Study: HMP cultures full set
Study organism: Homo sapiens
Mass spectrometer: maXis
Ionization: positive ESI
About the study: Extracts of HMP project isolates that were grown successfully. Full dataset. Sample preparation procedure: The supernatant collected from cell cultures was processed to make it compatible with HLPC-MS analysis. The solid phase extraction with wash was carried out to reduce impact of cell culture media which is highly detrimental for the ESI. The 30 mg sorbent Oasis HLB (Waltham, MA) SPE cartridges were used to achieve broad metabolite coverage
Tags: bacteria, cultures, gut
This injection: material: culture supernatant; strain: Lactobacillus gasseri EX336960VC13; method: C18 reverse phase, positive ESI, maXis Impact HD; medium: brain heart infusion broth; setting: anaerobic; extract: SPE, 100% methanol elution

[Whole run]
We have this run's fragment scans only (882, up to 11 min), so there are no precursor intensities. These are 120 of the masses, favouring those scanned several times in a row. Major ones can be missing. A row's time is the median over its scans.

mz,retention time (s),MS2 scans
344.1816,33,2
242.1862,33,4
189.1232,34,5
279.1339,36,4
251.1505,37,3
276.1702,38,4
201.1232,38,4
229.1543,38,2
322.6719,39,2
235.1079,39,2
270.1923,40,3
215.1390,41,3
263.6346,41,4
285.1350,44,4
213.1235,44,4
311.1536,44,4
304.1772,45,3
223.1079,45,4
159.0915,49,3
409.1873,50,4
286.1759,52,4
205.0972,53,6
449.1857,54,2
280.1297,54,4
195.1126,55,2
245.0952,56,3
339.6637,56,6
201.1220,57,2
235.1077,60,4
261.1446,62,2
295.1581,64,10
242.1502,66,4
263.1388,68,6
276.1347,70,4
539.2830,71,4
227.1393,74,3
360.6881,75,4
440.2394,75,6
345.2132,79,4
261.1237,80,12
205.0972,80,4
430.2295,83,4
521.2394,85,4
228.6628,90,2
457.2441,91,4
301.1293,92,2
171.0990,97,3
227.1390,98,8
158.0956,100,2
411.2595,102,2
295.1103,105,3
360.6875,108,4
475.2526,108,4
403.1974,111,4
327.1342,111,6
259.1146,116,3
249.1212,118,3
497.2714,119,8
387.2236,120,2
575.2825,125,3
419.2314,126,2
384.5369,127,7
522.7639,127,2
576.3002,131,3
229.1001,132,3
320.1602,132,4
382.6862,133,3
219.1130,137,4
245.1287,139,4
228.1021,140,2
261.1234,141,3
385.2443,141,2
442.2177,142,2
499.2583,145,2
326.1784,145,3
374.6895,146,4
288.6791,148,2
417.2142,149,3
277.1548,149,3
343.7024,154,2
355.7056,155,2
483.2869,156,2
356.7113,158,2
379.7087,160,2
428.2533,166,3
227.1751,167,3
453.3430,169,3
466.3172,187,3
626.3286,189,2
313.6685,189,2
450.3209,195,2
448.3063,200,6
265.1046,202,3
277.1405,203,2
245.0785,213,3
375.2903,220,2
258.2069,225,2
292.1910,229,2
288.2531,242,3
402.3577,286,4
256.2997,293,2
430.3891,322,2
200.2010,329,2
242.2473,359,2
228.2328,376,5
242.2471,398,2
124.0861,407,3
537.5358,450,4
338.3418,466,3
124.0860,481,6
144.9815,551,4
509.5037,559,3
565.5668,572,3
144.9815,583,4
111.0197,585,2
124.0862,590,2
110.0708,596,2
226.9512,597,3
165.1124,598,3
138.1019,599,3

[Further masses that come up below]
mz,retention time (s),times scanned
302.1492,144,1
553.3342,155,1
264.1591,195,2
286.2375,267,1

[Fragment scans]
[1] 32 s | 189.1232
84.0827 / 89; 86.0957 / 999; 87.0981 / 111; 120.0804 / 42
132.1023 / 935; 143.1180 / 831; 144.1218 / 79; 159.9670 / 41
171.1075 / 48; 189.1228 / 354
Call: [M+H]+, C8H16N2O3, CC(C)CC(NC(=O)CN)C(=O)O, Gly-Leu [level 2] Regioisomers cannot be ruled out by MS2.
Peak formulas, by exact mass:
  86.0957: C5H12N+
  189.1228: C8H17N2O3+ (precursor)

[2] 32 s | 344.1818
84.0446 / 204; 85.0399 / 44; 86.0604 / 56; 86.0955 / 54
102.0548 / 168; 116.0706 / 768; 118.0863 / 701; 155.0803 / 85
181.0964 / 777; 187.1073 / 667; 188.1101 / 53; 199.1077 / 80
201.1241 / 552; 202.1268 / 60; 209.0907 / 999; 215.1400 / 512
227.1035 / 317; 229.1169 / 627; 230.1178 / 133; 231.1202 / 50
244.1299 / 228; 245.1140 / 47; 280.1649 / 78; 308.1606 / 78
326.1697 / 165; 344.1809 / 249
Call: Tentatively Glu-Val-Pro, CC(C)C(NC(=O)C(N)CCC(=O)O)C(=O)N1CCCC1C(=O)O or a related isomer (C15H25N3O6, [M+H]+). Likely class: Carboxylic acids and derivatives.
Peak formulas, by exact mass:
  84.0446: C4H6NO+
  85.0399: C3H5N2O+
  86.0604: C4H8NO+
  86.0955: C5H12N+
  102.0548: C4H8NO2+
  116.0706: C5H10NO2+
  118.0863: C5H12NO2+
  155.0803: C7H11N2O2+
  181.0964: C9H13N2O2+
  187.1073: C8H15N2O3+
  201.1241: C12H15N3+•
  209.0907: C10H13N2O3+
  215.1400: C13H17N3+•
  227.1035: C13H13N3O+•
  229.1169: C10H17N2O4+
  280.1649: C14H22N3O3+ (loss of CH2O2 + H2O)
  326.1697: C15H24N3O5+ (loss of H2O)
  344.1809: C15H26N3O6+ (precursor)

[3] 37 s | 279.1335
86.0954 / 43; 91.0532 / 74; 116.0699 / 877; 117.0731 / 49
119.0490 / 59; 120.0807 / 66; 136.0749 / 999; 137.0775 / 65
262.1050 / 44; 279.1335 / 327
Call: C14H18N2O4, seen as [M+H]+. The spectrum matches tyrosyl-proline, NC(Cc1ccc(O)cc1)C(=O)N1CCCC1C(=O)O (MSI level 2). Class: Carboxylic acids and derivatives.
Peak formulas, by exact mass:
  86.0954: C5H12N+
  91.0532: C7H7+ benzyl/tropylium
  116.0699: C5H10NO2+ (piece *N1CCCC1C(=O)O)
  119.0490: C8H7O+
  136.0749: C8H10NO+ tyrosine immonium
  262.1050: C14H16NO4+ (loss of NH3)
  279.1335: C14H19N2O4+ (precursor)

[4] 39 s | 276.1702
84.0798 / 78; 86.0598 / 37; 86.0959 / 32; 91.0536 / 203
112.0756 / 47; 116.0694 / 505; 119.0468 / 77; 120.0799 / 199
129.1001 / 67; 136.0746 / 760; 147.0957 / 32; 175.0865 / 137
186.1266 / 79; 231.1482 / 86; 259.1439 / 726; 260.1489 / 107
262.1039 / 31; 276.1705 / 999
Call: C15H22N3O2+; most likely C15H21N3O2 as [M+H]+. No structure assigned.
Peak formulas, by exact mass:
  84.0798: C5H10N+
  86.0598: C4H8NO+
  86.0959: C5H12N+
  91.0536: C7H7+
  112.0756: C6H10NO+
  116.0694: C5H10NO2+
  119.0468: C6H5N3+•
  136.0746: C8H10NO+
  186.1266: C13H16N+ (loss of C2H6N2O2)
  231.1482: C14H19N2O+ (loss of CH3NO)
  276.1705: C15H22N3O2+ (precursor)
Candidates for C15H21N3O2 [M+H]+, with the chance of each:
  3-(4-aminobutyl)-6-benzylpiperazine-2,5-dione, NCCCCC1NC(=O)C(Cc2ccccc2)NC1=O, p=0.22
  CC(C)C1(C)N=C(C(N)Cc2ccc(O)cc2)NC1=O, p=0.06
  something else, p=0.72

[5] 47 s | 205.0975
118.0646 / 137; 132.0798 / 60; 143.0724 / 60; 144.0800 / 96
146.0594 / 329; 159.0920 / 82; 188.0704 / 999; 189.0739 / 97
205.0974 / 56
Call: Neutral formula C11H12N2O2 ([M+H]+); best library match Tryptophan, SMILES NC(Cc1c[nH]c2ccccc12)C(=O)O. Ambiguous: O=C(O)CNCc1c[nH]c2ccccc12 fits too.
Peak formulas, by exact mass:
  118.0646: C8H8N+ (loss of C3H5NO2)
  132.0798: C9H10N+ (loss of C2H3NO2)
  144.0800: C10H10N+ (loss of CH3NO2)
  146.0594: C9H8NO+ (loss of C2H5NO)
  205.0974: C11H13N2O2+ (precursor)

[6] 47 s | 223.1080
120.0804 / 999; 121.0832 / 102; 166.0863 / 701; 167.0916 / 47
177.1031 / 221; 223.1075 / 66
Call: Neutral formula C11H14N2O3 ([M+H]+); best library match Glycyl-L-phenylalanine, SMILES NCC(=O)NC(Cc1ccccc1)C(=O)O. Compound class: Organic acids and derivatives > Carboxylic acids and derivatives.

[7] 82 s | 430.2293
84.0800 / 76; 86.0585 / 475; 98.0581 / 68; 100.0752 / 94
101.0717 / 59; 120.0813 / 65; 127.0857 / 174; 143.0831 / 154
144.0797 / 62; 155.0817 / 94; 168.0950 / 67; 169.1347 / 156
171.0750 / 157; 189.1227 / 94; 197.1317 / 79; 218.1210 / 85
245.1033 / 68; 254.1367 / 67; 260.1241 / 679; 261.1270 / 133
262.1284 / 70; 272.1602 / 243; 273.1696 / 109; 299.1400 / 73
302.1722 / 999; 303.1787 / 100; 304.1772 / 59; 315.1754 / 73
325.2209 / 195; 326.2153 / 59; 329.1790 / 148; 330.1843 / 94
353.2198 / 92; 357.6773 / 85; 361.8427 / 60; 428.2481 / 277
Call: C18H32N5O7+; most likely C18H31N5O7 as [M+H]+. No structure assigned. Likely class: Carboxylic acids and derivatives. A better scan would help confirm this.
Peak formulas, by exact mass:
  84.0800: C5H10N+
  100.0752: C5H10NO+
  127.0857: C6H11N2O+
  144.0797: C10H10N+
  171.0750: C7H11N2O3+
  189.1227: C8H17N2O3+
  197.1317: C15H17+
  254.1367: C13H20NO4+
  273.1696: C15H21N4O+
  302.1722: C16H22N4O2+•
  325.2209: C16H29N4O3+
  329.1790: C14H25N4O5+
Candidates for C18H31N5O7 [M+H]+, with the chance of each:
  CC(C)CC(NC(=O)CN)C(=O)N1CC(O)CC1C(=O)NCC(=O)NC(C)C(=O)O (in silico), p=0.08
  CCC(C)C(NC(=O)CN)C(=O)N1CC(O)CC1C(=O)NCC(=O)NC(C)C(=O)O (in silico), p=0.03
  something else, p=0.89

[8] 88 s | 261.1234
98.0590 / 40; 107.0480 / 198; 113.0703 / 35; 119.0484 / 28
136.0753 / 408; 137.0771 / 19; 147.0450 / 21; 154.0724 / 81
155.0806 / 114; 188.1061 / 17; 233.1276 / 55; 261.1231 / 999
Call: C14H16N2O3, [M+H]+: cyclo(tyrosyl-prolyl) or an isomer (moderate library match). O=C1C(Cc2ccc(O)cc2)N=C(O)C2CCCN12.
Peak formulas, by exact mass:
  98.0590: C5H8NO+
  107.0480: C7H7O+
  113.0703: C5H9N2O+
  119.0484: C8H7O+
  136.0753: C8H10NO+
  154.0724: C7H10N2O2+•
  155.0806: C7H11N2O2+
  188.1061: C12H14NO+ (loss of C2H3NO2)
  233.1276: C13H17N2O2+ (loss of CO)
  261.1231: C14H17N2O3+ (precursor)

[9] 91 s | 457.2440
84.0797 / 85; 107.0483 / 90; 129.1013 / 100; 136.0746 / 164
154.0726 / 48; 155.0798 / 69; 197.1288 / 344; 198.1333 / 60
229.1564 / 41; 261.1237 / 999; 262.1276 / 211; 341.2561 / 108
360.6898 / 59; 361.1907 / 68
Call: Tentatively Mabetailiamide, CC(C)C1NC(=O)C2CCCN2C(=O)C(Cc2ccc(O)cc2)NC(=O)C2CCCN2C1=O or a related isomer (C24H32N4O5, [M+H]+). Likely class: Carboxylic acids and derivatives.
Peak formulas, by exact mass:
  84.0797: C5H10N+
  107.0483: C7H7O+
  129.1013: C6H13N2O+
  136.0746: C8H10NO+
  155.0798: C7H11N2O2+
  229.1564: C16H21O+
  261.1237: C17H15N3+•
  341.2561: C22H33N2O+

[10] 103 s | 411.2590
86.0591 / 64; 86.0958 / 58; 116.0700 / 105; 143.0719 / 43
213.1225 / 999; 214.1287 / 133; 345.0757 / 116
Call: Tentatively CC(C)C(N)C(=O)NC(C(=O)N1CCCC1C(=O)N1CCCC1C(=O)O)C(C)C or a related isomer (C20H34N4O5, [M+H]+). Likely class: Polypeptides. A better scan would help confirm this.
Peak formulas, by exact mass:
  86.0591: C4H8NO+
  86.0958: C5H12N+
  116.0700: C5H10NO2+
  213.1225: C10H17N2O3+

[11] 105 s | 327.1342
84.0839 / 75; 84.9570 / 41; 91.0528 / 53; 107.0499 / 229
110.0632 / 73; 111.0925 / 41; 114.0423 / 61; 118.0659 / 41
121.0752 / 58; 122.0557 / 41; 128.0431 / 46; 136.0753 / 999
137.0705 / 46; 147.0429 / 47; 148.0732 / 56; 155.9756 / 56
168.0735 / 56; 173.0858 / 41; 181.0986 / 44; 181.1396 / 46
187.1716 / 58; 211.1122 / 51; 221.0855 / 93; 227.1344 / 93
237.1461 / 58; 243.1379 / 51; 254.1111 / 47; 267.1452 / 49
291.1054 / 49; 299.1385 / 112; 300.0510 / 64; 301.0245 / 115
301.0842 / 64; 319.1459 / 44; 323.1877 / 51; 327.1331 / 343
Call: C18H19N2O4+; most likely C18H18N2O4 as [M+H]+. No structure assigned. Likely class: Carboxylic acids and derivatives.
Peak formulas, by exact mass:
  91.0528: C7H7+
  121.0752: C7H9N2+
  136.0753: C8H10NO+
  137.0705: C7H9N2O+
  147.0429: C9H7O2+
  327.1331: C18H19N2O4+ (precursor)
Candidates for C18H18N2O4 [M+H]+, with the chance of each:
  O=C1NC(Cc2ccc(O)cc2)C(=O)NC1Cc1ccc(O)cc1, p=0.49
  something else, p=0.51

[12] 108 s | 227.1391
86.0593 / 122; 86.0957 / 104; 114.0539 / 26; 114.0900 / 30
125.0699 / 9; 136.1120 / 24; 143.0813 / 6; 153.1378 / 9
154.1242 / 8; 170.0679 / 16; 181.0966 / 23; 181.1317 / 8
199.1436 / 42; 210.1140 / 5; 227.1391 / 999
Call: cyclo(L-Leu-L-4-Hyp), C11H18N2O3, [M+H]+, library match (level 2). SMILES CC(C)CC1NC(=O)C2CC(O)CN2C1=O Isomers are not excluded.
Peak formulas, by exact mass:
  86.0593: C4H8NO+
  86.0957: C5H12N+
  114.0539: C5H8NO2+
  114.0900: C6H12NO+
  136.1120: C9H14N+ (loss of C2H5NO3)
  143.0813: C6H11N2O2+ (loss of C5H8O)
  153.1378: C9H17N2+ (loss of C2H2O3)
  181.1317: C10H17N2O+ (loss of CH2O2)
  199.1436: C10H19N2O2+ (loss of CO)
  227.1391: C11H19N2O3+ (precursor)

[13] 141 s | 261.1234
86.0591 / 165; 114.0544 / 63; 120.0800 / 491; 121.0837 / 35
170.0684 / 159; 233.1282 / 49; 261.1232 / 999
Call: [M+H]+ of C14H16N2O3, probably cyclo(Phe-4-Hyp), O=C1C(Cc2ccccc2)N=C(O)C2CC(O)CN12. Likely class: Carboxylic acids and derivatives.
Peak formulas, by exact mass:
  86.0591: C4H8NO+
  114.0544: C5H8NO2+
  170.0684: C7H10N2O3+•
  261.1232: C14H17N2O3+ (precursor)
Candidates for C14H16N2O3 [M+H]+, with the chance of each:
  cyclo(Phe-4-Hyp), O=C1C(Cc2ccccc2)N=C(O)C2CC(O)CN12, p=0.72
  cyclo(-L-Phe-D-6-Hyp), O=C1C(Cc2ccccc2)N=C(O)C2(O)CCCN12, p=0.10
  something else, p=0.18

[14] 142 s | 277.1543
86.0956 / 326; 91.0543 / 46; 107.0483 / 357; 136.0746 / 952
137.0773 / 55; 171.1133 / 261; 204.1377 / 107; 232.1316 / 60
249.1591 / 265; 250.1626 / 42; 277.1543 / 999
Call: [M+H]+ of Cyclo(Tyr-Leu) (C15H20N2O3); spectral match. CC(C)CC1NC(=O)C(Cc2ccc(O)cc2)NC1=O No standard was run, so an isomer is possible. Compound class: Organic acids and derivatives > Carboxylic acids and derivatives.
Peak formulas, by exact mass:
  86.0956: C5H12N+
  91.0543: C7H7+
  107.0483: C7H7O+
  136.0746: C8H10NO+
  204.1377: C13H18NO+ (loss of C2H3NO2)
  232.1316: C14H18NO2+ (loss of CH3NO)
  249.1591: C14H21N2O2+ (loss of CO)
  277.1543: C15H21N2O3+ (precursor)

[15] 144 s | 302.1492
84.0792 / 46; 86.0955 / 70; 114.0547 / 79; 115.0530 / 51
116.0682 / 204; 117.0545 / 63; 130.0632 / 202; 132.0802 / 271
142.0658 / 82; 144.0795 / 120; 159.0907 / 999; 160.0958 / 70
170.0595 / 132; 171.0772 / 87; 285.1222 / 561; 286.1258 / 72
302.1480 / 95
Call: Formula C16H19N3O3, ion [M+H]+. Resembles trp-pro (NC(Cc1c[nH]c2ccccc12)C(=O)N1CCCC1C(=O)O) but not peak for peak; possibly an isomer. Belongs to Organic acids and derivatives / Carboxylic acids and derivatives.
Peak formulas, by exact mass:
  132.0802: C9H10N+
  144.0795: C10H10N+
  159.0907: C10H11N2+
  170.0595: C11H8NO+
  285.1222: C16H17N2O3+ (loss of NH3)
  302.1480: C16H20N3O3+ (precursor)

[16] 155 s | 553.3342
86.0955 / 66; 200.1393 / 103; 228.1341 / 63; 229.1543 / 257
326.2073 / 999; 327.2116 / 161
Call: Tentatively CCC(C)C(NC(=O)C(N)CC(N)=O)C(=O)N1CCCC1C(=O)N1CCCC1C(=O)NC(CC(C)C)C(=O)O or a related isomer (C26H44N6O7, [M+H]+). Likely class: Polypeptides.
Peak formulas, by exact mass:
  86.0955: C5H12N+

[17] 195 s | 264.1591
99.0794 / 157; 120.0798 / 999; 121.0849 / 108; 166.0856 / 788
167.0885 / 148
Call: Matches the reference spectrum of Phe-C6:0. Formula C15H21NO3, ion [M+H]+, structure CCCCCC(=O)NC(Cc1ccccc1)C(=O)O.
Peak formulas, by exact mass:
  99.0794: C6H11O+ (piece *C(=O)CCCCC)
  166.0856: C9H12NO2+ (piece *NC(Cc1ccccc1)C(=O)O)

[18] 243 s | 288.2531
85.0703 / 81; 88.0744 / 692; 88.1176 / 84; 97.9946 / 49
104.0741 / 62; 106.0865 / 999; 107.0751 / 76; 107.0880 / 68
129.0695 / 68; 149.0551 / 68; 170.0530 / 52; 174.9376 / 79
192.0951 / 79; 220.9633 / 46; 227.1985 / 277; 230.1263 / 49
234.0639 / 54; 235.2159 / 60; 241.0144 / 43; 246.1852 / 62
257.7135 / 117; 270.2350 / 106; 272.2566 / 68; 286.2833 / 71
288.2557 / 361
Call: Tentatively Lauryl diethanolamide, CCCCCCCCCCCC(=O)N(CCO)CCO or a related isomer (C16H33NO3, [M+H]+). A better scan would help confirm this.
Peak formulas, by exact mass:
  88.0744: C4H10NO+
  106.0865: C4H12NO2+
  227.1985: C14H27O2+ (loss of C2H7NO)

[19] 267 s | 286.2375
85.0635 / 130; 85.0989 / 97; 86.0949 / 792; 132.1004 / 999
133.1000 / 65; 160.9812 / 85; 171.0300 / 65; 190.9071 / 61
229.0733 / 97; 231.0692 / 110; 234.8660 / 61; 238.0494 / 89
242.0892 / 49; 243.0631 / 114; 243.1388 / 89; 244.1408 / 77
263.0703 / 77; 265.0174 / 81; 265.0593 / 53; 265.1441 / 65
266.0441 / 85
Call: Tentatively Leu-C10:0, CCCCCCCCCC(=O)NC(CC(C)C)C(=O)O or a related isomer (C16H31NO3, [M+H]+).
Peak formulas, by exact mass:
  85.0635: C5H9O+
  86.0949: C5H12N+
  132.1004: C6H14NO2+
  133.1000: C10H13+

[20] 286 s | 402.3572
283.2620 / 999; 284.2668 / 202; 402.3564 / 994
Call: Tentatively 2-hexadecanoyloxyethyl-bis(2-hydroxyethyl)-methylazanium, CCCCCCCCCCCCCCCC(=O)OCC[N+](C)(CCO)CCO or a related isomer (C23H48NO4, [M]+). A better scan would help confirm this.
Peak formulas, by exact mass:
  283.2620: C18H35O2+
  402.3564: C23H48NO4+ (precursor)

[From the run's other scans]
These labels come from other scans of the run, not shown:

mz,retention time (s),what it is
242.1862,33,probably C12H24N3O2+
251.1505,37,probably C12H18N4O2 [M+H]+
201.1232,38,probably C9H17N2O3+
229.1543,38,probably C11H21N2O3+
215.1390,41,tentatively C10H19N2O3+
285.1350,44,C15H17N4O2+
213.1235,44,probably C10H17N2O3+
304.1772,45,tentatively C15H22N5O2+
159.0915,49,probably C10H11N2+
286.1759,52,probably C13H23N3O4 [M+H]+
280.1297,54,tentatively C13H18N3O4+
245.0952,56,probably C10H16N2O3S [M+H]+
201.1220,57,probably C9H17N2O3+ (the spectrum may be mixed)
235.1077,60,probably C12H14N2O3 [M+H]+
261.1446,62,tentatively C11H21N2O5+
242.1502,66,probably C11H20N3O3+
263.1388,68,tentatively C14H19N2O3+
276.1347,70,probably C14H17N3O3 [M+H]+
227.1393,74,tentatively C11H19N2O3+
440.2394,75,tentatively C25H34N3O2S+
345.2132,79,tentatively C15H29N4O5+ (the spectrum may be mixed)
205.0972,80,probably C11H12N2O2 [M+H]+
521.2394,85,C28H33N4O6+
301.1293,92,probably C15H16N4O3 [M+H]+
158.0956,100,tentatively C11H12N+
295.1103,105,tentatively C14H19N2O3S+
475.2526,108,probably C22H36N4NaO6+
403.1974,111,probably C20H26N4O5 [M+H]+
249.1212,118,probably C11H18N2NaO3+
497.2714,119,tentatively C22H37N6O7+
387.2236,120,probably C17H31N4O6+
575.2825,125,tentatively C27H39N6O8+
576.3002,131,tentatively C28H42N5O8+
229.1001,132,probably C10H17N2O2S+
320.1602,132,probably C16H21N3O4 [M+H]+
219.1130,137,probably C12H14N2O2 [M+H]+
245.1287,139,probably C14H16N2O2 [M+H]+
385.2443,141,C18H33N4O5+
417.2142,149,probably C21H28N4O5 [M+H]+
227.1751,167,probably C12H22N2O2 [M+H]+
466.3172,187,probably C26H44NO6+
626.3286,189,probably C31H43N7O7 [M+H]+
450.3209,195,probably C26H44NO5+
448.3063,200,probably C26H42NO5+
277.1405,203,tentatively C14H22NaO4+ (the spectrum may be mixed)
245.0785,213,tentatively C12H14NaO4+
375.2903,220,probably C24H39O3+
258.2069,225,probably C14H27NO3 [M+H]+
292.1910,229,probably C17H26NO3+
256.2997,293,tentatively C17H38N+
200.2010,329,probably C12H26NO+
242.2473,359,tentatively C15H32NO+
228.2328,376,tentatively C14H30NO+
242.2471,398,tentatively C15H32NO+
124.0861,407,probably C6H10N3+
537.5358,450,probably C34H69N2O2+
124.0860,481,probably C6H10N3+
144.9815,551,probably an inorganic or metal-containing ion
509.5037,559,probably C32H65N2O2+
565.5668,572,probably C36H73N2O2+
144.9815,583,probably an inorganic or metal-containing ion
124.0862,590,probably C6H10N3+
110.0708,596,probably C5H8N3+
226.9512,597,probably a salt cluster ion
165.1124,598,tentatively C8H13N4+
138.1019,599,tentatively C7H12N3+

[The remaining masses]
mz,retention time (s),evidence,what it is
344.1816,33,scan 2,"tentatively Glu-Val-Pro or an isomer, C15H25N3O6 [M+H]+"
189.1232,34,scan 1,"putatively Gly-Leu or an isomer, C8H16N2O3 [M+H]+"
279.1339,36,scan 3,"putatively tyrosyl-proline, C14H18N2O4 [M+H]+"
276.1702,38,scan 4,probably C15H21N3O2 [M+H]+
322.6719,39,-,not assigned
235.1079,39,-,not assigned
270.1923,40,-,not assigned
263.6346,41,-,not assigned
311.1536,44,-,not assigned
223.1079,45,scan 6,"putatively Glycyl-L-phenylalanine, C11H14N2O3 [M+H]+"
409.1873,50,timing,probably [2M+H]+ of the molecule that gives 205.0972 (putatively Tryptophan or an isomer)
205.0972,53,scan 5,"putatively Tryptophan or an isomer, C11H12N2O2 [M+H]+"
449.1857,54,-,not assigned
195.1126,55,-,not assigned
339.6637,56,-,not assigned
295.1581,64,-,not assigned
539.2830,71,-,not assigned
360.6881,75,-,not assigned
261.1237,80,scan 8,"tentatively cyclo(tyrosyl-prolyl) or an isomer, C14H16N2O3 [M+H]+"
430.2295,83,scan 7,probably C18H31N5O7 [M+H]+
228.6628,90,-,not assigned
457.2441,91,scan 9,"tentatively Mabetailiamide or an isomer, C24H32N4O5 [M+H]+"
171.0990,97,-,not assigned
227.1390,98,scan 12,"putatively cyclo(L-Leu-L-4-Hyp) or an isomer, C11H18N2O3 [M+H]+"
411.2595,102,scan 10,"tentatively CC(C)C(N)C(=O)NC(C(=O)N1CCCC1C(=O)N1CCCC1C(=O)O)C(C)C or an isomer, C20H34N4O5 [M+H]+"
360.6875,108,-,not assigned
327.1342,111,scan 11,probably C18H18N2O4 [M+H]+
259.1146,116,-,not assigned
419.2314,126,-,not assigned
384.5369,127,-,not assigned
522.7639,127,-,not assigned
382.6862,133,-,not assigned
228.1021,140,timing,probably [M+H-NH3]+ of the molecule that gives 245.1287 (C14H16N2O2)
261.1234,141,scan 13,"likely cyclo(Phe-4-Hyp), C14H16N2O3 [M+H]+"
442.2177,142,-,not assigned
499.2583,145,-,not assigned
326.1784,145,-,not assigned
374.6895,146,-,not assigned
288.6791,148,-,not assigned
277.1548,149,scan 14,"putatively Cyclo(Tyr-Leu) or an isomer, C15H20N2O3 [M+H]+"
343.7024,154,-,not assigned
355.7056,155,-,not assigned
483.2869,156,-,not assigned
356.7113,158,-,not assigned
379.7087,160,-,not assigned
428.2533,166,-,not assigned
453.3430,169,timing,probably [2M+H]+ of the molecule that gives 227.1751 (C12H22N2O2)
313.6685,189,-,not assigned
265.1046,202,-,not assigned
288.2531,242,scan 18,"tentatively Lauryl diethanolamide or an isomer, C16H33NO3 [M+H]+, usually a lab contaminant"
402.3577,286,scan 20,"tentatively 2-hexadecanoyloxyethyl-bis(2-hydroxyethyl)-methylazanium or an isomer, C23H48NO4 [M]+, usually a lab contaminant"
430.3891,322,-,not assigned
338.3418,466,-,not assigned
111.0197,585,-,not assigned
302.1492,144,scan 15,"tentatively trp-pro or an isomer, C16H19N3O3 [M+H]+"
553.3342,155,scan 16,"tentatively CCC(C)C(NC(=O)C(N)CC(N)=O)C(=O)N1CCCC1C(=O)N1CCCC1C(=O)NC(CC(C)C)C(=O)O or an isomer, C26H44N6O7 [M+H]+"
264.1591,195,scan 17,"putatively Phe-C6:0, C15H21NO3 [M+H]+"
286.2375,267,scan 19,"tentatively Leu-C10:0 or an isomer, C16H31NO3 [M+H]+"

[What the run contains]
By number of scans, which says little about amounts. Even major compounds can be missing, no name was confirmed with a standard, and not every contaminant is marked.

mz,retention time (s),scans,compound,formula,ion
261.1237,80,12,tentatively cyclo(tyrosyl-prolyl) or an isomer,C14H16N2O3,[M+H]+
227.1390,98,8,putatively cyclo(L-Leu-L-4-Hyp) or an isomer,C11H18N2O3,[M+H]+
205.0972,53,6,putatively Tryptophan or an isomer,C11H12N2O2,[M+H]+
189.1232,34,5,putatively Gly-Leu or an isomer,C8H16N2O3,[M+H]+
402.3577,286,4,"tentatively 2-hexadecanoyloxyethyl-bis(2-hydroxyethyl)-methylazanium or an isomer, usually a lab contaminant",C23H48NO4,[M]+
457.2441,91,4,tentatively Mabetailiamide or an isomer,C24H32N4O5,[M+H]+
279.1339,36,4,putatively tyrosyl-proline,C14H18N2O4,[M+H]+
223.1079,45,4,putatively Glycyl-L-phenylalanine,C11H14N2O3,[M+H]+
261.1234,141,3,likely cyclo(Phe-4-Hyp),C14H16N2O3,[M+H]+
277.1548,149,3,putatively Cyclo(Tyr-Leu) or an isomer,C15H20N2O3,[M+H]+
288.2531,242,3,"tentatively Lauryl diethanolamide or an isomer, usually a lab contaminant",C16H33NO3,[M+H]+
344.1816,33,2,tentatively Glu-Val-Pro or an isomer,C15H25N3O6,[M+H]+
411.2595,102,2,tentatively CC(C)C(N)C(=O)NC(C(=O)N1CCCC1C(=O)N1CCCC1C(=O)O)C(C)C or an isomer,C20H34N4O5,[M+H]+
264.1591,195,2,putatively Phe-C6:0,C15H21NO3,[M+H]+
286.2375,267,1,tentatively Leu-C10:0 or an isomer,C16H31NO3,[M+H]+
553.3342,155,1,tentatively CCC(C)C(NC(=O)C(N)CC(N)=O)C(=O)N1CCCC1C(=O)N1CCCC1C(=O)NC(CC(C)C)C(=O)O or an isomer,C26H44N6O7,[M+H]+
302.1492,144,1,tentatively trp-pro or an isomer,C16H19N3O3,[M+H]+